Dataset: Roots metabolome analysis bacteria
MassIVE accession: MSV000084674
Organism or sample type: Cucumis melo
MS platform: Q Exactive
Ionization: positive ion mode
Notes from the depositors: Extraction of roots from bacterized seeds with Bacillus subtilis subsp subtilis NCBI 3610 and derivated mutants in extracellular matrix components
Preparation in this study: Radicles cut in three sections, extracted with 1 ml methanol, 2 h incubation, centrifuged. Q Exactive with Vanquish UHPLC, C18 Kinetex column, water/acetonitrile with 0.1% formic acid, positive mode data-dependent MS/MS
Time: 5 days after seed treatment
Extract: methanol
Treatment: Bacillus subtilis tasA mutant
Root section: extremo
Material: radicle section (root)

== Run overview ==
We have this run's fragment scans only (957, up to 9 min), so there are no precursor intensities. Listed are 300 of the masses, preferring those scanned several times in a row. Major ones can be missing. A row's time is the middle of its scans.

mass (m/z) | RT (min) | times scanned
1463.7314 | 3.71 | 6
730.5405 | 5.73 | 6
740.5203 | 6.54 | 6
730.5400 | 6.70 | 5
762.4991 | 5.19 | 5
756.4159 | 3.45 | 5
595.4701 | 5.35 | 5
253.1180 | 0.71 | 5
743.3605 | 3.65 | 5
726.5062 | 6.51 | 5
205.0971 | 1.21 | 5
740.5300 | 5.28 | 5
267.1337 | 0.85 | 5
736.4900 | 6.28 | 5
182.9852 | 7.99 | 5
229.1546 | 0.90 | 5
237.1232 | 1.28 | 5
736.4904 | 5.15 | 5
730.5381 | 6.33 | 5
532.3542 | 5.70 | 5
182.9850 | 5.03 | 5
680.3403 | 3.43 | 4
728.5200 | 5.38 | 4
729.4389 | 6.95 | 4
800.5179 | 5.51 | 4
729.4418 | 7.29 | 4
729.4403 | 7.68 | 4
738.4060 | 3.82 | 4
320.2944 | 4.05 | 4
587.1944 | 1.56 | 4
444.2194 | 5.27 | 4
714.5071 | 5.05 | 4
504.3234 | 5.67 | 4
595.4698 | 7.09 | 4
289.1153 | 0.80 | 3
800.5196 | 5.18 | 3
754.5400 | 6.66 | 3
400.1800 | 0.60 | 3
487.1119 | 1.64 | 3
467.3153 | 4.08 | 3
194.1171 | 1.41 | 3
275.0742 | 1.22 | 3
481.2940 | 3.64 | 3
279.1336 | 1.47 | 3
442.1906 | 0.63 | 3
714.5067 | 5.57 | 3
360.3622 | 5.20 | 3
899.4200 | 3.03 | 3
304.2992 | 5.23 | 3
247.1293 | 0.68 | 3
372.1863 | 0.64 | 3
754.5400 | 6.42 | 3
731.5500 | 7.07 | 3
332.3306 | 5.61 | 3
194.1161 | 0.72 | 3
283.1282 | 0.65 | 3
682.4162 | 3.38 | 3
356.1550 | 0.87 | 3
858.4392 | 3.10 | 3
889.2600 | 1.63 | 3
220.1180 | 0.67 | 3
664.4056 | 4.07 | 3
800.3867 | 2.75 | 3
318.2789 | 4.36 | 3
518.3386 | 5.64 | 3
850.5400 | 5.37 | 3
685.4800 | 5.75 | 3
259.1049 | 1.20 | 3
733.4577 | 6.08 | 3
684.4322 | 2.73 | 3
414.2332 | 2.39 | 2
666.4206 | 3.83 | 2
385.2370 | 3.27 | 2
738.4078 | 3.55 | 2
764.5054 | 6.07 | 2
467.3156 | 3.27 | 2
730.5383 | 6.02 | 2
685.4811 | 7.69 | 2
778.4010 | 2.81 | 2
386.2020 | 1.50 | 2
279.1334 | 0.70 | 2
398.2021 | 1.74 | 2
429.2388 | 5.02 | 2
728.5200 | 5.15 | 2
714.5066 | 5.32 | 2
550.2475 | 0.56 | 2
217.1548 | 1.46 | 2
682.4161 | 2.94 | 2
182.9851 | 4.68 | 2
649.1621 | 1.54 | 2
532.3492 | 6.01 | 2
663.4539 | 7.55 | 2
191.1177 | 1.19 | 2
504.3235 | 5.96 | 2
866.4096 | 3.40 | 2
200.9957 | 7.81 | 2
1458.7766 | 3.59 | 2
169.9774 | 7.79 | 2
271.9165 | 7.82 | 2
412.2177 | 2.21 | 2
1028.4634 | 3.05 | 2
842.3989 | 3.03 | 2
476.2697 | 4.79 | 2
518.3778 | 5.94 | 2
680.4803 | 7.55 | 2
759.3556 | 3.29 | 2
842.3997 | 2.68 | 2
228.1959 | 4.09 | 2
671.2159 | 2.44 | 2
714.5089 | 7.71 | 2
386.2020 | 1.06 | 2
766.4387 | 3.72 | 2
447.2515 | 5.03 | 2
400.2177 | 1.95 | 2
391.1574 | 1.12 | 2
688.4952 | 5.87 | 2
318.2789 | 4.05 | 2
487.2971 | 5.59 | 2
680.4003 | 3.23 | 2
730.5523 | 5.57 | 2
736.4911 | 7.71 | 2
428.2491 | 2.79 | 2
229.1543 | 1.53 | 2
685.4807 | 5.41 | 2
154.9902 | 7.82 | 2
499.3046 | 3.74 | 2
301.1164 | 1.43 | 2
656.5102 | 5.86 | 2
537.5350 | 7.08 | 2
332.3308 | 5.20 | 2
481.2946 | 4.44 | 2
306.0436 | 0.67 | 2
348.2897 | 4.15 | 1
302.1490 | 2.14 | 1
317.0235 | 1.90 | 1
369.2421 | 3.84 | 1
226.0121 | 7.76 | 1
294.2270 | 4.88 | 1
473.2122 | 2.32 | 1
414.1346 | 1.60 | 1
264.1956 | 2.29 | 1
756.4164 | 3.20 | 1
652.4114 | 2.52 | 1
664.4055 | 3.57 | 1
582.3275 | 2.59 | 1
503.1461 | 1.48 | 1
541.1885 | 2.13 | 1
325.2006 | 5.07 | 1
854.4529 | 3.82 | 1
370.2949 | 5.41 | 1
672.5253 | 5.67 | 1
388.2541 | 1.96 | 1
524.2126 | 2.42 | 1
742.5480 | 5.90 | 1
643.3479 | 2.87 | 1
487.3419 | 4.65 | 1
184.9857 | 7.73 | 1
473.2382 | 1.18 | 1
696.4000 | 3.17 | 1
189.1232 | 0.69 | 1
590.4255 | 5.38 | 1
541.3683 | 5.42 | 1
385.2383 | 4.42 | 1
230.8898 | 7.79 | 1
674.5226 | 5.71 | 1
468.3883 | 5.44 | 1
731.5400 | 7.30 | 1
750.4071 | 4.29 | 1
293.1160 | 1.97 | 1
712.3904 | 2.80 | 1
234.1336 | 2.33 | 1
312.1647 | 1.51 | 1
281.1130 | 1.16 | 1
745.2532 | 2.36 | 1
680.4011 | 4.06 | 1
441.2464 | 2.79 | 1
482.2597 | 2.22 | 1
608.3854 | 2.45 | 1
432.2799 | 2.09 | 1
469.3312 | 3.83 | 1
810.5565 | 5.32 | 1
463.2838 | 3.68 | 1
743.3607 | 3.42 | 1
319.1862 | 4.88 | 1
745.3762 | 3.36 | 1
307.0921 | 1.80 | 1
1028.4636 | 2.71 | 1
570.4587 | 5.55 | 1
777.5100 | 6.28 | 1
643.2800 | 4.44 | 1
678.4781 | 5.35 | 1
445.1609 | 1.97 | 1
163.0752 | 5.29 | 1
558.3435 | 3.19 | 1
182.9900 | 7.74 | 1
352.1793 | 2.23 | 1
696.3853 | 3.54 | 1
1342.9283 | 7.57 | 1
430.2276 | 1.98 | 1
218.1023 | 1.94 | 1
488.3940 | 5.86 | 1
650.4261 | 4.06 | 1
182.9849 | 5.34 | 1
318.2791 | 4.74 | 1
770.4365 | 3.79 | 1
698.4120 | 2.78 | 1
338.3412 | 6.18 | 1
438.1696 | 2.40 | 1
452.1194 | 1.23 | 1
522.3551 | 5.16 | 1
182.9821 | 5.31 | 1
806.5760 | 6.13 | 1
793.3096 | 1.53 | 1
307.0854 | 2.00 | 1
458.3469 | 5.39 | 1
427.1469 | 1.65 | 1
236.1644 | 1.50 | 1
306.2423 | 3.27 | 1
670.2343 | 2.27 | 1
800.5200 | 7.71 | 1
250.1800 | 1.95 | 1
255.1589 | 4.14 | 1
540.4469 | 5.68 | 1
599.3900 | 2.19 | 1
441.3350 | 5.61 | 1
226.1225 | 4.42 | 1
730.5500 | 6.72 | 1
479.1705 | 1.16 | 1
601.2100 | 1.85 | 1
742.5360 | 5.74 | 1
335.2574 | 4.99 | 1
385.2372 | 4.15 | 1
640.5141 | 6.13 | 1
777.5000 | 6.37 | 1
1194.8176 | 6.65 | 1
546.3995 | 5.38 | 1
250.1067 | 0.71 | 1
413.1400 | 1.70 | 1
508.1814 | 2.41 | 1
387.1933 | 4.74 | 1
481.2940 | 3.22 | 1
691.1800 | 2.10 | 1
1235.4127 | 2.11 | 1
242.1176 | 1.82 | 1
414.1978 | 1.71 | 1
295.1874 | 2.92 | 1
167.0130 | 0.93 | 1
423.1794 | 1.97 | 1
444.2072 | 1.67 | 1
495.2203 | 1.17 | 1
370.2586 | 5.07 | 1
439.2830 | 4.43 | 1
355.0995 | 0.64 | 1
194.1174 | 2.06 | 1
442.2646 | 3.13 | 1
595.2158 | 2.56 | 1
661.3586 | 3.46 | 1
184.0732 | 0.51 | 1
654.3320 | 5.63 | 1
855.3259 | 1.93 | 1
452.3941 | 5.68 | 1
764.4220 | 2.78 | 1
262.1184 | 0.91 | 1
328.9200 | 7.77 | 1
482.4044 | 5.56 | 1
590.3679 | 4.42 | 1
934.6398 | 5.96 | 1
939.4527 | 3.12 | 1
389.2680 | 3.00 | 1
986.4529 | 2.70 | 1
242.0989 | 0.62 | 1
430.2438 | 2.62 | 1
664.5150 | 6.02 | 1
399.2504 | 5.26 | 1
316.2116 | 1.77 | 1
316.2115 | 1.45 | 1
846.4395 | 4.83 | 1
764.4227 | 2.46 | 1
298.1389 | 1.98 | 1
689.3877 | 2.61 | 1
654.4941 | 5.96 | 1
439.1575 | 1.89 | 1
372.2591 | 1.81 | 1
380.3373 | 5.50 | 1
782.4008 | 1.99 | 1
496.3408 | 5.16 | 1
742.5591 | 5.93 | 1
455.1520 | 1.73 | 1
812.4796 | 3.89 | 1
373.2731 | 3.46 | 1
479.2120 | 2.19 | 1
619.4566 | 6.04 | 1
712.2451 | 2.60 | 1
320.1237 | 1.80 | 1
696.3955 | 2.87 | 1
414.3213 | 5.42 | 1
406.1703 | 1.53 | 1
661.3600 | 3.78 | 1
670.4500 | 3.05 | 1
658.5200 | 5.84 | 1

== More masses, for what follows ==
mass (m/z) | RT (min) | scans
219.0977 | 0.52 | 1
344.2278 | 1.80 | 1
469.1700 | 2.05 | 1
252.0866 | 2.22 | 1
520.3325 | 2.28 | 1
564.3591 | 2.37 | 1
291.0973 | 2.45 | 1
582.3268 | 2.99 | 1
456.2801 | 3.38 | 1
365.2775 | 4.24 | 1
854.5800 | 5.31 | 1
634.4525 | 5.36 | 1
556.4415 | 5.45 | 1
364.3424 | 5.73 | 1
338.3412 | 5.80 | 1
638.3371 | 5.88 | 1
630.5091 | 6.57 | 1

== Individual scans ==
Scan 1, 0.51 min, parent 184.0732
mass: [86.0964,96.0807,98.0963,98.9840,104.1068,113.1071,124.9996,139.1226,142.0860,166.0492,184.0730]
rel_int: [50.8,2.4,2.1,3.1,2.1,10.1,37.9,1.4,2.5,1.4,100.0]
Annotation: [M]+ of C5H15NO4P: Phosphocholine, C[N+](C)(C)CCOP(=O)([O-])O. Estimated probability 0.94.
Fragment ions:
86.0964 C5H12N+ loss of H3PO4
98.9840 H4O4P+ loss of C5H11N
104.1068 C5H14NO+ choline
124.9996 C2H6O4P+ loss of C3H9N
184.0730 precursor
Ranked candidates for C5H14NO4P [M]+:
0.94 Phosphocholine, C[N+](C)(C)CCOP(=O)([O-])O
0.06 none of these

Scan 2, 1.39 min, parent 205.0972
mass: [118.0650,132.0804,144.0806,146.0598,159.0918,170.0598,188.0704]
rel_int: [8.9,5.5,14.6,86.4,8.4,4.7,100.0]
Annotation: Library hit: Tryptophan; C11H12N2O2; [M+H]+; NC(Cc1c[nH]c2ccccc12)C(=O)O. Ambiguous: O=C(O)CNCc1c[nH]c2ccccc12 fits too. (Organoheterocyclic compounds > Indoles and derivatives).
Fragment ions:
118.0650 C8H8N+ loss of C3H5NO2
132.0804 C9H10N+ loss of C2H3NO2
144.0806 C10H10N+ loss of CH3NO2
146.0598 C9H8NO+ loss of C2H5NO
159.0918 C10H11N2+ loss of CH2O2
170.0598 C11H8NO+ loss of H2O + NH3
188.0704 C11H10NO2+ loss of NH3

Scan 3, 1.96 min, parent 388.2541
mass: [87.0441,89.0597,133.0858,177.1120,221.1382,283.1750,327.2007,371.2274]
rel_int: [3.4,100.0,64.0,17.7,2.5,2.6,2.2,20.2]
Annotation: [M+NH4]+ of C16H34O9: Octaethylene glycol, OCCOCCOCCOCCOCCOCCOCCOCCO. Estimated probability 0.91. Class: Organooxygen compounds.
Fragment ions:
89.0597 C4H9O2+ from *CCOCCO
133.0858 C6H13O3+ from *CCOCCOCCO
177.1120 C8H17O4+ from *CCOCCOCCOCCO
371.2274 C16H35O9+ loss of NH3
Ranked candidates for C16H34O9 [M+NH4]+:
0.91 Octaethylene glycol, OCCOCCOCCOCCOCCOCCOCCOCCO
0.09 none of these

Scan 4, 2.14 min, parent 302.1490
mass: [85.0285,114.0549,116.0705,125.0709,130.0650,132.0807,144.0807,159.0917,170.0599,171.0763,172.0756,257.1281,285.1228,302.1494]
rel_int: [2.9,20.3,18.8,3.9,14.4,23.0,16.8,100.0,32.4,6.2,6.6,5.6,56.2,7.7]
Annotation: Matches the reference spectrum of trp-pro. Formula C16H19N3O3, ion [M+H]+, structure NC(Cc1c[nH]c2ccccc12)C(=O)N1CCCC1C(=O)O.
Fragment ions:
132.0807 C9H10N+ from *Cc1c[nH]c2ccccc12
144.0807 C10H10N+ loss of C6H10N2O3
159.0917 C10H11N2+ tryptophan immonium
170.0599 C11H8NO+ loss of C5H12N2O2
257.1281 C15H17N2O2+ loss of CH3NO
285.1228 C16H17N2O3+ loss of NH3
302.1494 precursor

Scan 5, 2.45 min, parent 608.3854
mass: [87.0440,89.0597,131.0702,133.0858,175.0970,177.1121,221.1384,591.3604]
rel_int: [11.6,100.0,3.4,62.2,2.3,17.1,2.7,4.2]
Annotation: [M+NH4]+ of C26H54O14: HO-PEG13-OH, OCCOCCOCCOCCOCCOCCOCCOCCOCCOCCOCCOCCOCCO. Estimated probability 0.97. Class: Organooxygen compounds.
Fragment ions:
87.0440 C4H7O2+
89.0597 C4H9O2+ from *CCOCCO
133.0858 C6H13O3+ from *CCOCCOCCO
177.1121 C8H17O4+ from *CCOCCOCCOCCO
591.3604 C26H55O14+ loss of NH3
Ranked candidates for C26H54O14 [M+NH4]+:
0.97 HO-PEG13-OH, OCCOCCOCCOCCOCCOCCOCCOCCOCCOCCOCCOCCOCCO
0.03 none of these

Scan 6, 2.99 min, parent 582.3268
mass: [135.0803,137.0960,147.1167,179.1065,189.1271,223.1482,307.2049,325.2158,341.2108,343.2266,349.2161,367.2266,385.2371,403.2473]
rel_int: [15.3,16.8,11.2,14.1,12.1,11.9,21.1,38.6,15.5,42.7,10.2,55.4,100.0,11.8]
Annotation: Tentatively CC(=O)C1C(O)CC2(C)C3CC=C4C(CC(OC5OC(CO)C(O)C(O)C5O)C(=O)C4(C)C)C3(C)C(=O)CC12C or a related isomer (C30H44O10, [M+NH4]+). Estimated probability 0.51. Class: Steroids and steroid derivatives.
Fragment ions:
135.0803 C9H11O+
137.0960 C9H13O+
147.1167 C11H15+
179.1065 C11H15O2+
189.1271 C13H17O+
223.1482 C17H19+
307.2049 C22H27O+
325.2158 C22H29O2+
341.2108 C22H29O3+
343.2266 C22H31O3+
385.2371 C24H33O4+ loss of C6H15NO6
403.2473 C24H35O5+ loss of C6H13NO5
Ranked candidates for C30H44O10 [M+NH4]+:
0.39 CC(=O)C1C(O)CC2(C)C3CC=C4C(CC(OC5OC(CO)C(O)C(O)C5O)C(=O)C4(C)C)C3(C)C(=O)CC12C
0.61 none of these

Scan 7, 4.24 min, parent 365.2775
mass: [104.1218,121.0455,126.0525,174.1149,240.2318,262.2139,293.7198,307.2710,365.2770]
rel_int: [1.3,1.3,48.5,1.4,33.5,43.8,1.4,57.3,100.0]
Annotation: [M+Na]+ of C19H38N2O3: Lauramidopropyl betaine, CCCCCCCCCCCC(=O)NCCC[N+](C)(C)CC(=O)[O-], or an isomer much like it. Estimated probability 0.94. Class: Carboxylic acids and derivatives.
Fragment ions:
126.0525 C4H9NNaO2+
240.2318 C15H30NO+ loss of C4H8NNaO2
262.2139 C15H29NNaO+ loss of C4H9NO2
307.2710 C17H36N2NaO+ loss of C2H2O2
365.2770 precursor

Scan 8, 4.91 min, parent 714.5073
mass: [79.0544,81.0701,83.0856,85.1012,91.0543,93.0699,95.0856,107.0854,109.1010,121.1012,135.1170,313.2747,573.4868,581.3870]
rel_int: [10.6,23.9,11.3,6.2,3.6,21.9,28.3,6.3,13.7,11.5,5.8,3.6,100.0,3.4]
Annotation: phosphatidylethanolamine; PE 34:3; C39H72NO8P; [M+H]+.
Fragment ions:
79.0544 C6H7+
81.0701 C6H9+
83.0856 C6H11+
85.1012 C6H13+
93.0699 C7H9+
95.0856 C7H11+
107.0854 C8H11+
109.1010 C8H13+
121.1012 C9H13+
135.1170 C10H15+
573.4868 C37H65O4+ loss of C2H8NO4P

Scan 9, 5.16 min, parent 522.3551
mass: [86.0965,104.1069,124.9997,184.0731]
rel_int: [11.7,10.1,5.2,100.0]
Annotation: lysophosphatidylcholine; LPC 18:1; C26H52NO7P; [M+H]+. The chain is known only by its carbons and double bonds.
Fragment ions:
86.0965 C5H12N+
104.1069 C5H14NO+
124.9997 C2H6O4P+
184.0731 C5H15NO4P+

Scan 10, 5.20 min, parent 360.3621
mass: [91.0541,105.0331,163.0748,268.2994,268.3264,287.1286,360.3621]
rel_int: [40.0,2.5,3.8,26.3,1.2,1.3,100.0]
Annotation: [M]+ of C25H46N: Cetalkonium, CCCCCCCCCCCCCCCC[N+](C)(C)Cc1ccccc1, or an isomer much like it. Estimated probability 0.93. Class: Benzene and substituted derivatives.
Fragment ions:
91.0541 C7H7+
268.2994 C18H38N+ loss of C7H8
360.3621 precursor
Ranked candidates for C25H46N [M]+:
0.47 Cetalkonium, CCCCCCCCCCCCCCCC[N+](C)(C)Cc1ccccc1
0.53 none of these

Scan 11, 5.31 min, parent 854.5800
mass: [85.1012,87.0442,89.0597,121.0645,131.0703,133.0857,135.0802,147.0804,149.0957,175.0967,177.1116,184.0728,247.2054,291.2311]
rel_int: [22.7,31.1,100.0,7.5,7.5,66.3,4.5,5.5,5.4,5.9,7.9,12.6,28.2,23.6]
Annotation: [M+NH4]+ of C43H80O15; best candidate, uncertain: CCCCCCCCCc1ccc(OCCOCCOCCOCCOCCOCCOCCOCCOCCOCCOCCOCCOCCOCCO)cc1. Estimated probability 0.53.
Fragment ions:
85.1012 C6H13+
87.0442 C4H7O2+
89.0597 C4H9O2+
121.0645 C8H9O+
131.0703 C6H11O3+
133.0857 C6H13O3+
135.0802 C9H11O+
147.0804 C10H11O+
149.0957 C10H13O+
175.0967 C8H15O4+
177.1116 C8H17O4+
247.2054 C17H27O+
291.2311 C19H31O2+
Ranked candidates for C43H80O15 [M+NH4]+:
0.53 CCCCCCCCCc1ccc(OCCOCCOCCOCCOCCOCCOCCOCCOCCOCCOCCOCCOCCOCCO)cc1
0.05 CCCCCCC(C)(C)c1ccc(OCCOCCOCCOCCOCCOCCOCCOCCOCCOCCOCCOCCOCCOCCO)cc1
0.42 none of these

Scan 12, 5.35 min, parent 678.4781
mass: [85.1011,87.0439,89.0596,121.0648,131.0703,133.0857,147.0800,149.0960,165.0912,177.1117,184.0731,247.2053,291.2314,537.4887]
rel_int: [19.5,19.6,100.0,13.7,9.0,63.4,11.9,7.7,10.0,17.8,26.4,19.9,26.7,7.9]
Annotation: Tentatively CCCCCCCCCc1ccc(OCCOCCOCCOCCOCCOCCOCCOCCOCCOCCO)cc1 or a related isomer (C35H64O11, [M+NH4]+). Estimated probability 0.52.
Fragment ions:
85.1011 C6H13+
87.0439 C4H7O2+
89.0596 C4H9O2+
121.0648 C8H9O+
131.0703 C6H11O3+
133.0857 C6H13O3+
147.0800 C10H11O+
149.0960 C10H13O+
165.0912 C10H13O2+
177.1117 C8H17O4+
247.2053 C17H27O+
291.2314 C19H31O2+
537.4887 C34H65O4+ loss of CH3NO7
Ranked candidates for C35H64O11 [M+NH4]+:
0.18 CCCCCCCCCc1ccc(OCCOCCOCCOCCOCCOCCOCCOCCOCCOCCO)cc1
0.14 CCCCCCC(C)(C)c1ccc(OCCOCCOCCOCCOCCOCCOCCOCCOCCOCCO)cc1
0.06 CC(C)CC(C)CC(C)c1ccc(OCCOCCOCCOCCOCCOCCOCCOCCOCCOCCO)cc1
0.62 none of these

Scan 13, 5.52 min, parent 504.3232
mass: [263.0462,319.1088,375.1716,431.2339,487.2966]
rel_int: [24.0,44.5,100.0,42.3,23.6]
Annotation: [M+NH4]+ of C29H43O4P; best candidate, uncertain: CC(C)(C)c1cc2c(c(C(C)(C)C)c1)OP(=O)(O)Oc1c(cc(C(C)(C)C)cc1C(C)(C)C)C2. Estimated probability 0.63.
Fragment ions:
263.0462 C13H12O4P+
319.1088 C17H20O4P+ loss of C12H27N
375.1716 C21H28O4P+ loss of C8H19N
431.2339 C25H36O4P+ loss of C4H11N
487.2966 C29H44O4P+ loss of NH3
Ranked candidates for C29H43O4P [M+NH4]+:
0.63 CC(C)(C)c1cc2c(c(C(C)(C)C)c1)OP(=O)(O)Oc1c(cc(C(C)(C)C)cc1C(C)(C)C)C2
0.37 none of these

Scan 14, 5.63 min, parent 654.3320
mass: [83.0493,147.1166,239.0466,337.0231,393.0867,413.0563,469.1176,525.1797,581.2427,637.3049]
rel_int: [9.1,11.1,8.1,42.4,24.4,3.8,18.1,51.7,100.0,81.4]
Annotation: [M+NH4]+ of C33H50O8P2; best candidate, uncertain: CC(C)(C)c1ccc(OP2(=O)OCC3(CO2)COP(=O)(Oc2ccc(C(C)(C)C)cc2C(C)(C)C)OC3)c(C(C)(C)C)c1. Estimated probability 0.66.
Fragment ions:
83.0493 C5H7O+
147.1166 C11H15+
239.0466 C11H12O4P+
337.0231 C11H15O8P2+
393.0867 C15H23O8P2+
469.1176 C21H27O8P2+ loss of C12H27N
525.1797 C25H35O8P2+ loss of C8H19N
581.2427 C29H43O8P2+ loss of C4H11N
637.3049 C33H51O8P2+ loss of NH3
Ranked candidates for C33H50O8P2 [M+NH4]+:
0.66 CC(C)(C)c1ccc(OP2(=O)OCC3(CO2)COP(=O)(Oc2ccc(C(C)(C)C)cc2C(C)(C)C)OC3)c(C(C)(C)C)c1
0.34 none of these

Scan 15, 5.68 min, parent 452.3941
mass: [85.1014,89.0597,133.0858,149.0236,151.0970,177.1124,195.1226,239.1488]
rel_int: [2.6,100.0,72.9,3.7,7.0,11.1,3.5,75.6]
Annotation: Likely CCCCCCCCCCCCCCOCCOCCOCCOCCOCCO or a close isomer (C24H50O6, [M+NH4]+). Estimated probability 0.75. Class: Organooxygen compounds.
Fragment ions:
151.0970 C6H15O4+
239.1488 C10H23O6+

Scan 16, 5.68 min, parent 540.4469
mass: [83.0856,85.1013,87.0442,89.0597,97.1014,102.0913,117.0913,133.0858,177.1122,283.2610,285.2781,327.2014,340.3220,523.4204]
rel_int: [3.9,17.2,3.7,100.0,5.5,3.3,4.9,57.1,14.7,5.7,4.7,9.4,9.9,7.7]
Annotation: Tentatively CCCCCCCCCCCCCCOCCOCCOCCOCCOCCOCCOCCO or a related isomer (C28H58O8, [M+NH4]+). Estimated probability 0.54. Class: Organooxygen compounds.
Fragment ions:
85.1013 C6H13+
97.1014 C7H13+
117.0913 C6H13O2+
285.2781 C18H37O2+
327.2014 C14H31O8+
523.4204 C28H59O8+ loss of NH3

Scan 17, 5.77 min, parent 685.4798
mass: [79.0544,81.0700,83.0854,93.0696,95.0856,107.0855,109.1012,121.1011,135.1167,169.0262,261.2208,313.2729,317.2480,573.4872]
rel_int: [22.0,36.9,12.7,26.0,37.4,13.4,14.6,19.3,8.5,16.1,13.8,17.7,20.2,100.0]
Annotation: Tentatively CCC=CCC=CCC=CCCCCCCCC(=O)OC(COC(=O)CCCCCCCCCCCCCCC)COP(=O)(O)OC or a related isomer (C38H69O8P, [M+H]+). Estimated probability 0.56.
Fragment ions:
79.0544 C6H7+
81.0700 C6H9+
83.0854 C6H11+
93.0696 C7H9+
95.0856 C7H11+
107.0855 C8H11+
109.1012 C8H13+
121.1011 C9H13+
135.1167 C10H15+
169.0262 C4H10O5P+
261.2208 C18H29O+
313.2729 C19H37O3+
317.2480 C21H33O2+
573.4872 C37H65O4+ loss of CH5O4P

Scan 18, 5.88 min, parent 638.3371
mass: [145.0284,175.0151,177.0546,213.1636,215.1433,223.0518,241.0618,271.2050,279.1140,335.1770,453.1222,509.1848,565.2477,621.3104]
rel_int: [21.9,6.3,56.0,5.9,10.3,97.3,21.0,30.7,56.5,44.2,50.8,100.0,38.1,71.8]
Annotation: [M+NH4]+ of C33H50O7P2; best candidate, uncertain: CC(C)(C)c1ccc(OP2OCC3(CO2)COP(=O)(Oc2ccc(C(C)(C)C)cc2C(C)(C)C)OC3)c(C(C)(C)C)c1. Estimated probability 0.52.
Fragment ions:
145.0284 C9H5O2+
175.0151 C6H8O4P+
177.0546 C10H9O3+
213.1636 C16H21+
215.1433 C15H19O+
223.0518 C11H12O3P+
241.0618 C11H14O4P+
271.2050 C19H27O+
279.1140 C15H20O3P+
335.1770 C19H28O3P+
453.1222 C21H27O7P2+ loss of C12H27N
509.1848 C25H35O7P2+ loss of C8H19N
565.2477 C29H43O7P2+ loss of C4H11N
621.3104 C33H51O7P2+ loss of NH3
Ranked candidates for C33H50O7P2 [M+NH4]+:
0.52 CC(C)(C)c1ccc(OP2OCC3(CO2)COP(=O)(Oc2ccc(C(C)(C)C)cc2C(C)(C)C)OC3)c(C(C)(C)C)c1
0.48 none of these

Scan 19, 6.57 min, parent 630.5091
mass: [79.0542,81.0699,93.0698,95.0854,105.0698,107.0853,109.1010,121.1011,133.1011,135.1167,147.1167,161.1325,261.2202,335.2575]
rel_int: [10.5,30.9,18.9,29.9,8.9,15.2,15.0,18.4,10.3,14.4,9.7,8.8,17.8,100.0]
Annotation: Level 3: DG 18:3_18:3 | C39H64O5 | [M+NH4]+.
Fragment ions:
79.0542 C6H7+
81.0699 C6H9+
93.0698 C7H9+
95.0854 C7H11+
105.0698 C8H9+
107.0853 C8H11+
109.1010 C8H13+
121.1011 C9H13+
133.1011 C10H13+
135.1167 C10H15+
147.1167 C11H15+
161.1325 C12H17+
261.2202 C18H29O+
335.2575 C21H35O3+

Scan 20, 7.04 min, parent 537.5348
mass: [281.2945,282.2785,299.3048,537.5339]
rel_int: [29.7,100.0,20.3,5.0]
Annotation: Likely N-[2-(hexadecanoylamino)ethyl]hexadecanamide, CCCCCCCCCCCCCCCC(=O)NCCNC(=O)CCCCCCCCCCCCCCC or a close isomer (C34H68N2O2, [M+H]+). Estimated probability 0.73. Class: Fatty Acyls.
Fragment ions:
281.2945 C18H37N2+
282.2785 C18H36NO+
299.3048 C18H39N2O+
537.5339 precursor

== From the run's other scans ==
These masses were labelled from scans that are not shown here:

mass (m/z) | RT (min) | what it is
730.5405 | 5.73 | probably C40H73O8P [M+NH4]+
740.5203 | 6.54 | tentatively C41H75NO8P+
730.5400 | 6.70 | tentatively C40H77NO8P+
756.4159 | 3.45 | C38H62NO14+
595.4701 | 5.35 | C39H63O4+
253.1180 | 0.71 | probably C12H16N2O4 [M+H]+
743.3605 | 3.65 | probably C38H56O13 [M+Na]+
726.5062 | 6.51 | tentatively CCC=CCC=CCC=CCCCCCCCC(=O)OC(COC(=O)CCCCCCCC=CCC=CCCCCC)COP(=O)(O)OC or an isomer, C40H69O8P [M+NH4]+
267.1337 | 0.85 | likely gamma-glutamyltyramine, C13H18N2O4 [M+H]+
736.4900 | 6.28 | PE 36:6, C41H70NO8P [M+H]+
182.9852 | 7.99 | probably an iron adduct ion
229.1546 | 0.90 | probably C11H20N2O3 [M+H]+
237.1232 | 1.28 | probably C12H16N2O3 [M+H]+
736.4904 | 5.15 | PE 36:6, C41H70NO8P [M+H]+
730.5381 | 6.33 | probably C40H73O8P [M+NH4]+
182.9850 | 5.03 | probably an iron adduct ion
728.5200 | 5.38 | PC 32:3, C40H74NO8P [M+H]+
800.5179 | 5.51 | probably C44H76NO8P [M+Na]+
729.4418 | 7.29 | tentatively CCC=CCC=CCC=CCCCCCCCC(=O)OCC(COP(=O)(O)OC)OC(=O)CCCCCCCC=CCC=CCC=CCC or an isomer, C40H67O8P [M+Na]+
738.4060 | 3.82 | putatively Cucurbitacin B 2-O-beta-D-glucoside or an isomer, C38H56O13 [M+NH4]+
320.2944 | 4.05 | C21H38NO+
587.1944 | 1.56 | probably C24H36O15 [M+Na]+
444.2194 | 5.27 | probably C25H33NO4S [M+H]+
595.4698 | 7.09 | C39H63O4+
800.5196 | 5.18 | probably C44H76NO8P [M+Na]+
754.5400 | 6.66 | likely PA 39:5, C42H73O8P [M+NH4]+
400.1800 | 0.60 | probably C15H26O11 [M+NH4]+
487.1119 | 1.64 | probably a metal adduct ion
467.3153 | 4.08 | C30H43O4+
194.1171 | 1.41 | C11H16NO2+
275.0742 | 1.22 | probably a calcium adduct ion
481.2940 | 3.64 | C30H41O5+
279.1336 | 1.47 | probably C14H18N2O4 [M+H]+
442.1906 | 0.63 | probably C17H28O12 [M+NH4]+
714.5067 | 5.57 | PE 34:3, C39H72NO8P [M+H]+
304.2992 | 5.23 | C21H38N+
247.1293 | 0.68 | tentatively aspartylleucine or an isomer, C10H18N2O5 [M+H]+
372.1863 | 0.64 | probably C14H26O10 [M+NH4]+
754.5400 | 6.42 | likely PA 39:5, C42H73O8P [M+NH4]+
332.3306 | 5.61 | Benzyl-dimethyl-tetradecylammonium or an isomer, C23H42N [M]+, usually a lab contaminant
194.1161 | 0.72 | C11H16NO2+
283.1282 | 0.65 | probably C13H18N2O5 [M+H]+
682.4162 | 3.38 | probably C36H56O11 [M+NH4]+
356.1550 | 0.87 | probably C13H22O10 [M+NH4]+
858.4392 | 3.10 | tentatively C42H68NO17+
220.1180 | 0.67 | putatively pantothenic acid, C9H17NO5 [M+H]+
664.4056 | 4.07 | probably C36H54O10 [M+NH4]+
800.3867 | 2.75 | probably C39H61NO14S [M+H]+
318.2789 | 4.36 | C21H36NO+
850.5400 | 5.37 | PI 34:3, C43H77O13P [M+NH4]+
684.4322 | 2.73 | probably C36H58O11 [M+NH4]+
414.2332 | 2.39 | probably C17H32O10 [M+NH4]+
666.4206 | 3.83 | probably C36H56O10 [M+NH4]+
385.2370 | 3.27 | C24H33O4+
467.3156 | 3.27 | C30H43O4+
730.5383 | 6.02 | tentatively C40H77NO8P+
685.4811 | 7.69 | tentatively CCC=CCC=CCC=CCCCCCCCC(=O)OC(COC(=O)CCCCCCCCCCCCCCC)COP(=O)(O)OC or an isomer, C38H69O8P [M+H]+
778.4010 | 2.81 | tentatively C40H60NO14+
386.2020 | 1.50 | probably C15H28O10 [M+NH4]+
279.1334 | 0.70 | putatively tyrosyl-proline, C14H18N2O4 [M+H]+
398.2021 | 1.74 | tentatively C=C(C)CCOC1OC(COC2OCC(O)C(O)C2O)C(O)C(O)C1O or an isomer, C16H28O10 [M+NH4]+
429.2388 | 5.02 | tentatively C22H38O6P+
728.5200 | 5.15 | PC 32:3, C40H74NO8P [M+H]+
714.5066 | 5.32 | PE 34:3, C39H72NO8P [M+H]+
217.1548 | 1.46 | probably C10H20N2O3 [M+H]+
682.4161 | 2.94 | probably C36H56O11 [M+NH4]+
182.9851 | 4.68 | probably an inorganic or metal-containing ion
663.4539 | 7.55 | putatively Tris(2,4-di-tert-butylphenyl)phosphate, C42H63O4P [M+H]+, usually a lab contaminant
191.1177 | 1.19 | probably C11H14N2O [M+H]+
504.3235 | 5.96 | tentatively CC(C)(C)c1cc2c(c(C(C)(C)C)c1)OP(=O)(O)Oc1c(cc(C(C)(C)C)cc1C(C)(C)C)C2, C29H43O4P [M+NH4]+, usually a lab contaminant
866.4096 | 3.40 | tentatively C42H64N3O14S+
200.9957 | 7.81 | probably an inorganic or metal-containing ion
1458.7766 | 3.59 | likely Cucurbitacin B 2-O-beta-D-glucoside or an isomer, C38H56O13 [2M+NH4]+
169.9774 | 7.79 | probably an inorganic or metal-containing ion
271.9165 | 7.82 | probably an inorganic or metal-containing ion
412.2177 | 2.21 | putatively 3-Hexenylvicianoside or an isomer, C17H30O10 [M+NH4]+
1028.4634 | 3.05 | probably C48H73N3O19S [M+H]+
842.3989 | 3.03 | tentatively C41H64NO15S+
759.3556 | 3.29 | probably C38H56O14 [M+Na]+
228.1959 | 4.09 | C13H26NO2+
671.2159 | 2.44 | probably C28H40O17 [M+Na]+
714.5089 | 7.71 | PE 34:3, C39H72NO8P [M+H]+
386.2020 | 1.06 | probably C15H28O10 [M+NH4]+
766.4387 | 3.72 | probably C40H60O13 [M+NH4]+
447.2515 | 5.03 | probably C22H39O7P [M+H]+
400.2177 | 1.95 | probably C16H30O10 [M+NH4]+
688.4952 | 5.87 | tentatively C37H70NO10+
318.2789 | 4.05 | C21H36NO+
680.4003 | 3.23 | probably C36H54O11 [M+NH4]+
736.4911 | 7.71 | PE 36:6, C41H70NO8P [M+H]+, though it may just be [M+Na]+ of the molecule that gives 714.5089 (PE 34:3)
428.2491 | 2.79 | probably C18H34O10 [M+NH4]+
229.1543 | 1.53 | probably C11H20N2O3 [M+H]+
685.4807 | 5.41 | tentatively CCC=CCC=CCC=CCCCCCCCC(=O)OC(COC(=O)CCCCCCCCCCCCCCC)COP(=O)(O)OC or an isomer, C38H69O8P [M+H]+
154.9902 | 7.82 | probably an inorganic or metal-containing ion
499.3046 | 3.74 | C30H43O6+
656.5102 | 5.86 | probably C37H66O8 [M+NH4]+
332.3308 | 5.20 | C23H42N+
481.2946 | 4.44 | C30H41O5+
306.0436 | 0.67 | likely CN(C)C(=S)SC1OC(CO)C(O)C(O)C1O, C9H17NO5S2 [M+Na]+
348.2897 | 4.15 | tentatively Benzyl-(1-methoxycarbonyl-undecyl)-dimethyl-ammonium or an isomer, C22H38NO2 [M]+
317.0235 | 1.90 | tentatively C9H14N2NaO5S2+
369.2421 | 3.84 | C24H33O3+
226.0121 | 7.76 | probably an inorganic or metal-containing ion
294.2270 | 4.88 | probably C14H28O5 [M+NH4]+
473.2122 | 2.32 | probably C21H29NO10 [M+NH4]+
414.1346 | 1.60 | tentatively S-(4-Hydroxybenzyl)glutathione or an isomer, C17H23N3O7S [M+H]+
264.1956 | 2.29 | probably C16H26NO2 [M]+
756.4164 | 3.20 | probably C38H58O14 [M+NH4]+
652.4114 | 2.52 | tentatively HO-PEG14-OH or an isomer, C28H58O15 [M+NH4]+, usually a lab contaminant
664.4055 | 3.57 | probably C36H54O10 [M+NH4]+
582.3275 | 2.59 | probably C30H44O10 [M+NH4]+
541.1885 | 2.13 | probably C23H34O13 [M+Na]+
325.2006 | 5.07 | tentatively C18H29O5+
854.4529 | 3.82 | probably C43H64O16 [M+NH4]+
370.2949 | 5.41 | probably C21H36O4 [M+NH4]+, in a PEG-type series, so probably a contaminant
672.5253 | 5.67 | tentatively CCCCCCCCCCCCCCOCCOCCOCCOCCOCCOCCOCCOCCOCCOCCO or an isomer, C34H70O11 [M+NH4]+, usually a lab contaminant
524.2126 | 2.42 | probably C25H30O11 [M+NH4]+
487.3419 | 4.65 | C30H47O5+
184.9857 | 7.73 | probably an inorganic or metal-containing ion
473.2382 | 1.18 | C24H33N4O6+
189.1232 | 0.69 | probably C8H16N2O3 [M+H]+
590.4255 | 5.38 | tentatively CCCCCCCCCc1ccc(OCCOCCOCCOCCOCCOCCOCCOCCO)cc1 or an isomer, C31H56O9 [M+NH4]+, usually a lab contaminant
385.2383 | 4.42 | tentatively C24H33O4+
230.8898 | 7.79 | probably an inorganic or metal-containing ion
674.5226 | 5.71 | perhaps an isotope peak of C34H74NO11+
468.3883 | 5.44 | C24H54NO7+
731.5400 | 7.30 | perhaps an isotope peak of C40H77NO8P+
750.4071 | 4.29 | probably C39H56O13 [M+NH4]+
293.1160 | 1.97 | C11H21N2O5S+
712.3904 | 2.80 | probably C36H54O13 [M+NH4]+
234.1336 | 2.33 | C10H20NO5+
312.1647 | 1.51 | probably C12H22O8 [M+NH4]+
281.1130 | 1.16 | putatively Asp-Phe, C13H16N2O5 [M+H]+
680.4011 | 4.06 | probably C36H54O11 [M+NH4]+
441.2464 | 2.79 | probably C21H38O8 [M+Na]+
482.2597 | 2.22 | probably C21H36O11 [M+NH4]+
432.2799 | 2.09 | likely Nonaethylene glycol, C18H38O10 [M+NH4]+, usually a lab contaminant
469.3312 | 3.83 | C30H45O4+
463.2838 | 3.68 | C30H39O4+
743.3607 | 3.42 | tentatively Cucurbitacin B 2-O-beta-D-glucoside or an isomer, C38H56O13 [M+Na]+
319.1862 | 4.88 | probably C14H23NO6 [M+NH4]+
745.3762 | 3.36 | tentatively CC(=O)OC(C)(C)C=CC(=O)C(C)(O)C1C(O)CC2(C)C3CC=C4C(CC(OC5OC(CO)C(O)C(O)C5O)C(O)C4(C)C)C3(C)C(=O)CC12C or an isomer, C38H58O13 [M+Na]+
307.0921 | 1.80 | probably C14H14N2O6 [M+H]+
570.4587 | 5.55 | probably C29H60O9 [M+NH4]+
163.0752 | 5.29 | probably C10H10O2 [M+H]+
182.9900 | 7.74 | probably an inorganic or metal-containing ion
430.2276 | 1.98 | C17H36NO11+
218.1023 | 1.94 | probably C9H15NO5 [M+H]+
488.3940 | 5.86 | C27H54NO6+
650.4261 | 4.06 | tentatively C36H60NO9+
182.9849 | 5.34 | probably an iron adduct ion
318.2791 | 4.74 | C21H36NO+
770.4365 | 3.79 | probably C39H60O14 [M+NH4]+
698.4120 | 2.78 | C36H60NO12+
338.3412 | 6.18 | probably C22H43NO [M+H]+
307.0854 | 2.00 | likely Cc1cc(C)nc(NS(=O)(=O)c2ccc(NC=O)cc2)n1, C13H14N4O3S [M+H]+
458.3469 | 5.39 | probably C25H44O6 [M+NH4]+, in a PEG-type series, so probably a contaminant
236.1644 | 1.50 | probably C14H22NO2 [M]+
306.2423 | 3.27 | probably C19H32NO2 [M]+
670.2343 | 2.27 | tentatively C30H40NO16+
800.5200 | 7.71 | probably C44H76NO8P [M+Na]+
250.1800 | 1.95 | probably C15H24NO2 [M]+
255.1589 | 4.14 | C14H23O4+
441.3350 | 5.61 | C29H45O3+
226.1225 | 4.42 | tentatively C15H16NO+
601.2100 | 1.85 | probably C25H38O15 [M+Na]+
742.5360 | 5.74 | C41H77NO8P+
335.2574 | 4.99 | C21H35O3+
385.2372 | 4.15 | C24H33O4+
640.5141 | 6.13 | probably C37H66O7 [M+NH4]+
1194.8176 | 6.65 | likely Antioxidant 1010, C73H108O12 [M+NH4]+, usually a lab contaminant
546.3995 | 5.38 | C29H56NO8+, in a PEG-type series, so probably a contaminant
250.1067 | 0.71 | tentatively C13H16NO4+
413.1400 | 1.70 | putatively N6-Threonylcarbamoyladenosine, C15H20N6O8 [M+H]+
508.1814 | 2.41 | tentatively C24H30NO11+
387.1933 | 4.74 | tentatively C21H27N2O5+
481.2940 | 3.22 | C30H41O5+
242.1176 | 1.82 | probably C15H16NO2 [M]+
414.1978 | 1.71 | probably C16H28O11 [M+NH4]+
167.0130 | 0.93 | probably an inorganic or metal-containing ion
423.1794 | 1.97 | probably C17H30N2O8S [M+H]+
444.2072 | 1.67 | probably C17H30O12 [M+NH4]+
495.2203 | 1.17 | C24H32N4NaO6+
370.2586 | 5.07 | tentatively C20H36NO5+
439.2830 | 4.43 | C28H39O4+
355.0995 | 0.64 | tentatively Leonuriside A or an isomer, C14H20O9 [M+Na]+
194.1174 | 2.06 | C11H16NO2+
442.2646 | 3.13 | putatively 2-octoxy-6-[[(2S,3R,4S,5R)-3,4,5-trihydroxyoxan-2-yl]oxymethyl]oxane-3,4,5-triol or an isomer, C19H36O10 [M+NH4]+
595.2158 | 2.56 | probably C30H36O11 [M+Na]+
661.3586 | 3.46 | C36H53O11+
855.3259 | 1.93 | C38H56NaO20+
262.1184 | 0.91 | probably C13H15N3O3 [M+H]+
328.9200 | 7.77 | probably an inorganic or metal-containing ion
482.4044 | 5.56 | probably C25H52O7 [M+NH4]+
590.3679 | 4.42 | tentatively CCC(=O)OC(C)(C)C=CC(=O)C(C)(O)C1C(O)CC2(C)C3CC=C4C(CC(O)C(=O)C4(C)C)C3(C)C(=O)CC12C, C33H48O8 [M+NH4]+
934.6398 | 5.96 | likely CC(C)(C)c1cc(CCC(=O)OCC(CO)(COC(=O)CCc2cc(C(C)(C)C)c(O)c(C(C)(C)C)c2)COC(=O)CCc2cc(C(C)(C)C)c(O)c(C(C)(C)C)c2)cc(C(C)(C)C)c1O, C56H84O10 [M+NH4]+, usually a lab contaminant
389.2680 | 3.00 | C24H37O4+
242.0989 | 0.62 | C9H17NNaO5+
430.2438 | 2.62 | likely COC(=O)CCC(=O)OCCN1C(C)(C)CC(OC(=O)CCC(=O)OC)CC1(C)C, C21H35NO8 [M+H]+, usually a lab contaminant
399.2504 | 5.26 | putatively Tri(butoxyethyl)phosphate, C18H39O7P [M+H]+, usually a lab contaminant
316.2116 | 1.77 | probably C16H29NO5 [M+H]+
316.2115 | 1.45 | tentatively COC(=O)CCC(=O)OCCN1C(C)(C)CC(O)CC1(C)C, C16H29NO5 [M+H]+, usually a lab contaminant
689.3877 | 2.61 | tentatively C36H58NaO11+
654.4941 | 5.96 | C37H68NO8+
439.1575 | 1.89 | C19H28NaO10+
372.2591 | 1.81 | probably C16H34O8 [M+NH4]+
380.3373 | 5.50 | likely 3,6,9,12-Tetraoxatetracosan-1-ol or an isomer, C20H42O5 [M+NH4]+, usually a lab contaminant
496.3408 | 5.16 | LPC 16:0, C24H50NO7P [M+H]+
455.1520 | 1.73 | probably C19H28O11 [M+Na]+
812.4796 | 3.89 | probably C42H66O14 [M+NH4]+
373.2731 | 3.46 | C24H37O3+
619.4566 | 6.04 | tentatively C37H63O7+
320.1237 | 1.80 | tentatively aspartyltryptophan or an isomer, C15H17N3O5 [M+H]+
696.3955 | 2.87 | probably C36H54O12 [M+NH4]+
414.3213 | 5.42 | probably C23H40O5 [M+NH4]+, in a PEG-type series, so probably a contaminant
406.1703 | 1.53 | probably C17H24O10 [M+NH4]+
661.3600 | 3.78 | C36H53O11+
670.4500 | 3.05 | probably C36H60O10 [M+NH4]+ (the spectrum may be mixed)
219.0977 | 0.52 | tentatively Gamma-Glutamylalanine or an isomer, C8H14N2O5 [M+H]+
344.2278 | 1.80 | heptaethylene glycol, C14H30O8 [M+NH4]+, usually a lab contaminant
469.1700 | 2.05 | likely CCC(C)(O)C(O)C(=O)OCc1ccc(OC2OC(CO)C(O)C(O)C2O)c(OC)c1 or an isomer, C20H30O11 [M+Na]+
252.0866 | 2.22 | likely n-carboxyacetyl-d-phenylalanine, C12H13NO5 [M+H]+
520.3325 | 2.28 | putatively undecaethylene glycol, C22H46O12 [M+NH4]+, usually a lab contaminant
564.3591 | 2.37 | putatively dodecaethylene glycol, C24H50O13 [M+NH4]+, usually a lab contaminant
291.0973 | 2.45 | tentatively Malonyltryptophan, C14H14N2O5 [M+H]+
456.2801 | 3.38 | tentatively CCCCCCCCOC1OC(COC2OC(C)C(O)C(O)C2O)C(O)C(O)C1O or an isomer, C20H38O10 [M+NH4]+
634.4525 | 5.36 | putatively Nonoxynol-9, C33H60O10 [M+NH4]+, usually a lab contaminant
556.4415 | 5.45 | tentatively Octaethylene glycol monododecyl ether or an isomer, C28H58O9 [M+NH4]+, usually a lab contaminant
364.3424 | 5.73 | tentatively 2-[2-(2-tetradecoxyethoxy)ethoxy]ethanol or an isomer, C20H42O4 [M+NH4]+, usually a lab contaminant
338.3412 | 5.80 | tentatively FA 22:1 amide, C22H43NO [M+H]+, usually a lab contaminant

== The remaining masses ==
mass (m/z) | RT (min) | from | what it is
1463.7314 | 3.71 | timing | probably [2M+Na]+ of the molecule that gives 743.3605 (C38H56O13)
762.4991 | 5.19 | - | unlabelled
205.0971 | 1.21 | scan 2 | putatively Tryptophan or an isomer, C11H12N2O2 [M+H]+
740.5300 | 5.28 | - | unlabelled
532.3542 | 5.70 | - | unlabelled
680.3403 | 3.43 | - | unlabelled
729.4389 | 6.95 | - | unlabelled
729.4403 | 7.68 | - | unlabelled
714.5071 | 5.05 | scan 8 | PE 34:3, C39H72NO8P [M+H]+
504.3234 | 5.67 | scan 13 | tentatively CC(C)(C)c1cc2c(c(C(C)(C)C)c1)OP(=O)(O)Oc1c(cc(C(C)(C)C)cc1C(C)(C)C)C2, C29H43O4P [M+NH4]+, usually a lab contaminant
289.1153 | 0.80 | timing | probably [M+Na]+ of the molecule that gives 267.1337 (likely gamma-glutamyltyramine)
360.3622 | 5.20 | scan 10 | Cetalkonium or an isomer, C25H46N [M]+, usually a lab contaminant
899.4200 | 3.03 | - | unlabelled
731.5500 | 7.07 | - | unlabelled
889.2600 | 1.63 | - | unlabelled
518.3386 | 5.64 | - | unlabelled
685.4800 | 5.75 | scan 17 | tentatively CCC=CCC=CCC=CCCCCCCCC(=O)OC(COC(=O)CCCCCCCCCCCCCCC)COP(=O)(O)OC or an isomer, C38H69O8P [M+H]+
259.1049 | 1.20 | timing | probably [M+Na]+ of the molecule that gives 237.1232 (C12H16N2O3)
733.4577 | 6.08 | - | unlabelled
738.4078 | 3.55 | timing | probably [M+NH4]+ of the molecule that gives 1458.7766 (likely Cucurbitacin B 2-O-beta-D-glucoside or an isomer)
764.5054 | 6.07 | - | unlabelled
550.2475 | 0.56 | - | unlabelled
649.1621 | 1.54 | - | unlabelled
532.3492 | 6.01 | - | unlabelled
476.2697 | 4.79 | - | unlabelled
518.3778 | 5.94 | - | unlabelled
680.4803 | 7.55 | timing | probably [M+NH4]+ of the molecule that gives 663.4539 (putatively Tris(2,4-di-tert-butylphenyl)phosphate), usually a lab contaminant
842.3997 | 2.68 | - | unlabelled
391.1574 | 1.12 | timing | probably [M+Na]+ of the molecule that gives 386.2020 (C15H28O10)
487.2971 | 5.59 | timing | probably [M+H]+ of the molecule that gives 504.3234 (C29H43O4P), usually a lab contaminant
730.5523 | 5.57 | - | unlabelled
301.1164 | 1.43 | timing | probably [M+Na]+ of the molecule that gives 279.1336 (C14H18N2O4)
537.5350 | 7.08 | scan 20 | likely N-[2-(hexadecanoylamino)ethyl]hexadecanamide or an isomer, C34H68N2O2 [M+H]+, usually a lab contaminant
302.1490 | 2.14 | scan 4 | putatively trp-pro, C16H19N3O3 [M+H]+
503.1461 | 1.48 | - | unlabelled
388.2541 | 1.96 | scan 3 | Octaethylene glycol, C16H34O9 [M+NH4]+, usually a lab contaminant
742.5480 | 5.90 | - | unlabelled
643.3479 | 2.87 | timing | probably [M+H-2H2O]+ of the molecule that gives 696.3955 (C36H54O12)
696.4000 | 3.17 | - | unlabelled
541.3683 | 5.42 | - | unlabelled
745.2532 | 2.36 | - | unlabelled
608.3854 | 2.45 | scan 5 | HO-PEG13-OH, C26H54O14 [M+NH4]+, usually a lab contaminant
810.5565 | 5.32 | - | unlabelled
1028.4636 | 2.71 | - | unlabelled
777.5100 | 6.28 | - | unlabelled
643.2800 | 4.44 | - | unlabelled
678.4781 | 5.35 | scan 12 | tentatively CCCCCCCCCc1ccc(OCCOCCOCCOCCOCCOCCOCCOCCOCCOCCO)cc1 or an isomer, C35H64O11 [M+NH4]+, usually a lab contaminant
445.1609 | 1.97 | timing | probably [M+Na]+ of the molecule that gives 423.1794 (C17H30N2O8S)
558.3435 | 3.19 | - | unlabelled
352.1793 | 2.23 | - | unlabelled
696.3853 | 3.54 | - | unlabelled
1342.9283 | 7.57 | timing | probably [2M+NH4]+ of the molecule that gives 663.4539 (putatively Tris(2,4-di-tert-butylphenyl)phosphate), usually a lab contaminant
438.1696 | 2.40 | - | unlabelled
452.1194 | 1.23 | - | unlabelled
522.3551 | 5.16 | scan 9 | LPC 18:1, C26H52NO7P [M+H]+
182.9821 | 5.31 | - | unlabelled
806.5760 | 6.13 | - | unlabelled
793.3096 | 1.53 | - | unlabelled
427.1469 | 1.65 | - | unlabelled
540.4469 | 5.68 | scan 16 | tentatively CCCCCCCCCCCCCCOCCOCCOCCOCCOCCOCCOCCO or an isomer, C28H58O8 [M+NH4]+, usually a lab contaminant
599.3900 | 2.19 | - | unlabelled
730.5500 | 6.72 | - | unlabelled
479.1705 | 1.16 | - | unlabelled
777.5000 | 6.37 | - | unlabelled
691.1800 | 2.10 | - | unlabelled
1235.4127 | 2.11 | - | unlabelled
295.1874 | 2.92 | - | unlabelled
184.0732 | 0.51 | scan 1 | Phosphocholine, C5H15NO4P [M]+
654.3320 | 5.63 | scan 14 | tentatively CC(C)(C)c1ccc(OP2(=O)OCC3(CO2)COP(=O)(Oc2ccc(C(C)(C)C)cc2C(C)(C)C)OC3)c(C(C)(C)C)c1, C33H50O8P2 [M+NH4]+, usually a lab contaminant
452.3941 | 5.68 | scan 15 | likely CCCCCCCCCCCCCCOCCOCCOCCOCCOCCO or an isomer, C24H50O6 [M+NH4]+, usually a lab contaminant
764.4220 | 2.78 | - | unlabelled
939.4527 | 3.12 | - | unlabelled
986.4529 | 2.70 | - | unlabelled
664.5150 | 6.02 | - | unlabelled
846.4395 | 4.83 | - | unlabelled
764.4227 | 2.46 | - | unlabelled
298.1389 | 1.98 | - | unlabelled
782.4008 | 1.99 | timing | probably [2M+NH4]+ of the molecule that gives 400.2177 (C16H30O10)
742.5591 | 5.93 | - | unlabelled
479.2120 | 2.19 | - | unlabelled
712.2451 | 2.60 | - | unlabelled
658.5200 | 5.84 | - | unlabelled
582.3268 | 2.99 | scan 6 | tentatively CC(=O)C1C(O)CC2(C)C3CC=C4C(CC(OC5OC(CO)C(O)C(O)C5O)C(=O)C4(C)C)C3(C)C(=O)CC12C or an isomer, C30H44O10 [M+NH4]+
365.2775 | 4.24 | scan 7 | Lauramidopropyl betaine or an isomer, C19H38N2O3 [M+Na]+, usually a lab contaminant
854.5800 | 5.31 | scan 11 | tentatively CCCCCCCCCc1ccc(OCCOCCOCCOCCOCCOCCOCCOCCOCCOCCOCCOCCOCCOCCO)cc1, C43H80O15 [M+NH4]+, usually a lab contaminant
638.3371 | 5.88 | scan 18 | tentatively CC(C)(C)c1ccc(OP2OCC3(CO2)COP(=O)(Oc2ccc(C(C)(C)C)cc2C(C)(C)C)OC3)c(C(C)(C)C)c1, C33H50O7P2 [M+NH4]+, usually a lab contaminant
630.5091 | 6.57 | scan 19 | DG 18:3_18:3, C39H64O5 [M+NH4]+

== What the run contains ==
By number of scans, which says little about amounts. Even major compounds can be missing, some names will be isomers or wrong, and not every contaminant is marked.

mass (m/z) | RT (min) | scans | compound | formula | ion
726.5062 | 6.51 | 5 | tentatively CCC=CCC=CCC=CCCCCCCCC(=O)OC(COC(=O)CCCCCCCC=CCC=CCCCCC)COP(=O)(O)OC or an isomer | C40H69O8P | [M+NH4]+
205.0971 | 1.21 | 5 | putatively Tryptophan or an isomer | C11H12N2O2 | [M+H]+
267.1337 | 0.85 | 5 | likely gamma-glutamyltyramine | C13H18N2O4 | [M+H]+
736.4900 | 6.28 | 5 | PE 36:6 | C41H70NO8P | [M+H]+
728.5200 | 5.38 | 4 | PC 32:3 | C40H74NO8P | [M+H]+
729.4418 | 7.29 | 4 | tentatively CCC=CCC=CCC=CCCCCCCCC(=O)OCC(COP(=O)(O)OC)OC(=O)CCCCCCCC=CCC=CCC=CCC or an isomer | C40H67O8P | [M+Na]+
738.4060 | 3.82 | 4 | putatively Cucurbitacin B 2-O-beta-D-glucoside or an isomer | C38H56O13 | [M+NH4]+
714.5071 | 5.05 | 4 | PE 34:3 | C39H72NO8P | [M+H]+
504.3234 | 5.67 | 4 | tentatively CC(C)(C)c1cc2c(c(C(C)(C)C)c1)OP(=O)(O)Oc1c(cc(C(C)(C)C)cc1C(C)(C)C)C2, usually a lab contaminant | C29H43O4P | [M+NH4]+
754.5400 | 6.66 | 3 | likely PA 39:5 | C42H73O8P | [M+NH4]+
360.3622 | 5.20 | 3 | Cetalkonium or an isomer, usually a lab contaminant | C25H46N | [M]+
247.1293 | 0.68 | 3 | tentatively aspartylleucine or an isomer | C10H18N2O5 | [M+H]+
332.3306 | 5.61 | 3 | Benzyl-dimethyl-tetradecylammonium or an isomer, usually a lab contaminant | C23H42N | [M]+
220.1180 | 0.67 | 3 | putatively pantothenic acid | C9H17NO5 | [M+H]+
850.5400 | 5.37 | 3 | PI 34:3 | C43H77O13P | [M+NH4]+
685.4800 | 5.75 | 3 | tentatively CCC=CCC=CCC=CCCCCCCCC(=O)OC(COC(=O)CCCCCCCCCCCCCCC)COP(=O)(O)OC or an isomer | C38H69O8P | [M+H]+
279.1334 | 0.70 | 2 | putatively tyrosyl-proline | C14H18N2O4 | [M+H]+
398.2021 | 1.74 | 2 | tentatively C=C(C)CCOC1OC(COC2OCC(O)C(O)C2O)C(O)C(O)C1O or an isomer | C16H28O10 | [M+NH4]+
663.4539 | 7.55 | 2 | putatively Tris(2,4-di-tert-butylphenyl)phosphate, usually a lab contaminant | C42H63O4P | [M+H]+
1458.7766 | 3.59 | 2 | likely Cucurbitacin B 2-O-beta-D-glucoside or an isomer | C38H56O13 | [2M+NH4]+
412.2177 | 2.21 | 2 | putatively 3-Hexenylvicianoside or an isomer | C17H30O10 | [M+NH4]+
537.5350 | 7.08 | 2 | likely N-[2-(hexadecanoylamino)ethyl]hexadecanamide or an isomer, usually a lab contaminant | C34H68N2O2 | [M+H]+
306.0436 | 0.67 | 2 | likely CN(C)C(=S)SC1OC(CO)C(O)C(O)C1O | C9H17NO5S2 | [M+Na]+
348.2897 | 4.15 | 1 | tentatively Benzyl-(1-methoxycarbonyl-undecyl)-dimethyl-ammonium or an isomer | C22H38NO2 | [M]+
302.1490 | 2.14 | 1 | putatively trp-pro | C16H19N3O3 | [M+H]+
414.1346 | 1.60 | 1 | tentatively S-(4-Hydroxybenzyl)glutathione or an isomer | C17H23N3O7S | [M+H]+
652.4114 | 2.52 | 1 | tentatively HO-PEG14-OH or an isomer, usually a lab contaminant | C28H58O15 | [M+NH4]+
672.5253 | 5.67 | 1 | tentatively CCCCCCCCCCCCCCOCCOCCOCCOCCOCCOCCOCCOCCOCCOCCO or an isomer, usually a lab contaminant | C34H70O11 | [M+NH4]+
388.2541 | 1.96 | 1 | Octaethylene glycol, usually a lab contaminant | C16H34O9 | [M+NH4]+
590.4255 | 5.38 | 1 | tentatively CCCCCCCCCc1ccc(OCCOCCOCCOCCOCCOCCOCCOCCO)cc1 or an isomer, usually a lab contaminant | C31H56O9 | [M+NH4]+
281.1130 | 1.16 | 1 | putatively Asp-Phe | C13H16N2O5 | [M+H]+
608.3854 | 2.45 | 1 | HO-PEG13-OH, usually a lab contaminant | C26H54O14 | [M+NH4]+
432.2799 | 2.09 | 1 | likely Nonaethylene glycol, usually a lab contaminant | C18H38O10 | [M+NH4]+
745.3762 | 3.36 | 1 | tentatively CC(=O)OC(C)(C)C=CC(=O)C(C)(O)C1C(O)CC2(C)C3CC=C4C(CC(OC5OC(CO)C(O)C(O)C5O)C(O)C4(C)C)C3(C)C(=O)CC12C or an isomer | C38H58O13 | [M+Na]+
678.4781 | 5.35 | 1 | tentatively CCCCCCCCCc1ccc(OCCOCCOCCOCCOCCOCCOCCOCCOCCOCCO)cc1 or an isomer, usually a lab contaminant | C35H64O11 | [M+NH4]+
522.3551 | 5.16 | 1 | LPC 18:1 | C26H52NO7P | [M+H]+
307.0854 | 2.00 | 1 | likely Cc1cc(C)nc(NS(=O)(=O)c2ccc(NC=O)cc2)n1 | C13H14N4O3S | [M+H]+
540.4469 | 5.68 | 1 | tentatively CCCCCCCCCCCCCCOCCOCCOCCOCCOCCOCCOCCO or an isomer, usually a lab contaminant | C28H58O8 | [M+NH4]+
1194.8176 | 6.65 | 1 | likely Antioxidant 1010, usually a lab contaminant | C73H108O12 | [M+NH4]+
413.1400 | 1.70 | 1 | putatively N6-Threonylcarbamoyladenosine | C15H20N6O8 | [M+H]+
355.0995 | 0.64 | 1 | tentatively Leonuriside A or an isomer | C14H20O9 | [M+Na]+
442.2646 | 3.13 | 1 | putatively 2-octoxy-6-[[(2S,3R,4S,5R)-3,4,5-trihydroxyoxan-2-yl]oxymethyl]oxane-3,4,5-triol or an isomer | C19H36O10 | [M+NH4]+
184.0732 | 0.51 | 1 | Phosphocholine | C5H15NO4P | [M]+
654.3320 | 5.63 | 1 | tentatively CC(C)(C)c1ccc(OP2(=O)OCC3(CO2)COP(=O)(Oc2ccc(C(C)(C)C)cc2C(C)(C)C)OC3)c(C(C)(C)C)c1, usually a lab contaminant | C33H50O8P2 | [M+NH4]+
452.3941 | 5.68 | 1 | likely CCCCCCCCCCCCCCOCCOCCOCCOCCOCCO or an isomer, usually a lab contaminant | C24H50O6 | [M+NH4]+
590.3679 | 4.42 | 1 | tentatively CCC(=O)OC(C)(C)C=CC(=O)C(C)(O)C1C(O)CC2(C)C3CC=C4C(CC(O)C(=O)C4(C)C)C3(C)C(=O)CC12C | C33H48O8 | [M+NH4]+
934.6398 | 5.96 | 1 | likely CC(C)(C)c1cc(CCC(=O)OCC(CO)(COC(=O)CCc2cc(C(C)(C)C)c(O)c(C(C)(C)C)c2)COC(=O)CCc2cc(C(C)(C)C)c(O)c(C(C)(C)C)c2)cc(C(C)(C)C)c1O, usually a lab contaminant | C56H84O10 | [M+NH4]+
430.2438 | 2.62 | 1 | likely COC(=O)CCC(=O)OCCN1C(C)(C)CC(OC(=O)CCC(=O)OC)CC1(C)C, usually a lab contaminant | C21H35NO8 | [M+H]+
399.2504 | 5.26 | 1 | putatively Tri(butoxyethyl)phosphate, usually a lab contaminant | C18H39O7P | [M+H]+
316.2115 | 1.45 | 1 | tentatively COC(=O)CCC(=O)OCCN1C(C)(C)CC(O)CC1(C)C, usually a lab contaminant | C16H29NO5 | [M+H]+
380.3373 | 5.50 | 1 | likely 3,6,9,12-Tetraoxatetracosan-1-ol or an isomer, usually a lab contaminant | C20H42O5 | [M+NH4]+
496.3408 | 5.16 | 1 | LPC 16:0 | C24H50NO7P | [M+H]+
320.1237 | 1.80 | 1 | tentatively aspartyltryptophan or an isomer | C15H17N3O5 | [M+H]+
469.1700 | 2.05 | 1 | likely CCC(C)(O)C(O)C(=O)OCc1ccc(OC2OC(CO)C(O)C(O)C2O)c(OC)c1 or an isomer | C20H30O11 | [M+Na]+
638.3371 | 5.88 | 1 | tentatively CC(C)(C)c1ccc(OP2OCC3(CO2)COP(=O)(Oc2ccc(C(C)(C)C)cc2C(C)(C)C)OC3)c(C(C)(C)C)c1, usually a lab contaminant | C33H50O7P2 | [M+NH4]+
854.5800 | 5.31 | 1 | tentatively CCCCCCCCCc1ccc(OCCOCCOCCOCCOCCOCCOCCOCCOCCOCCOCCOCCOCCOCCO)cc1, usually a lab contaminant | C43H80O15 | [M+NH4]+
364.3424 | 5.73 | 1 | tentatively 2-[2-(2-tetradecoxyethoxy)ethoxy]ethanol or an isomer, usually a lab contaminant | C20H42O4 | [M+NH4]+
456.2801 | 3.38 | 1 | tentatively CCCCCCCCOC1OC(COC2OC(C)C(O)C(O)C2O)C(O)C(O)C1O or an isomer | C20H38O10 | [M+NH4]+
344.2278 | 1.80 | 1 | heptaethylene glycol, usually a lab contaminant | C14H30O8 | [M+NH4]+
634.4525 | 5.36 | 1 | putatively Nonoxynol-9, usually a lab contaminant | C33H60O10 | [M+NH4]+
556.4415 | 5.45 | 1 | tentatively Octaethylene glycol monododecyl ether or an isomer, usually a lab contaminant | C28H58O9 | [M+NH4]+
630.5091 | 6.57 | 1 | DG 18:3_18:3 | C39H64O5 | [M+NH4]+
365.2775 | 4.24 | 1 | Lauramidopropyl betaine or an isomer, usually a lab contaminant | C19H38N2O3 | [M+Na]+
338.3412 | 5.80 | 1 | tentatively FA 22:1 amide, usually a lab contaminant | C22H43NO | [M+H]+
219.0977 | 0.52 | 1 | tentatively Gamma-Glutamylalanine or an isomer | C8H14N2O5 | [M+H]+
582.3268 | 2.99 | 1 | tentatively CC(=O)C1C(O)CC2(C)C3CC=C4C(CC(OC5OC(CO)C(O)C(O)C5O)C(=O)C4(C)C)C3(C)C(=O)CC12C or an isomer | C30H44O10 | [M+NH4]+
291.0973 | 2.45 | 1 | tentatively Malonyltryptophan | C14H14N2O5 | [M+H]+
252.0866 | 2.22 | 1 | likely n-carboxyacetyl-d-phenylalanine | C12H13NO5 | [M+H]+
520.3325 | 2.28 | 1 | putatively undecaethylene glycol, usually a lab contaminant | C22H46O12 | [M+NH4]+
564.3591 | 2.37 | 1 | putatively dodecaethylene glycol, usually a lab contaminant | C24H50O13 | [M+NH4]+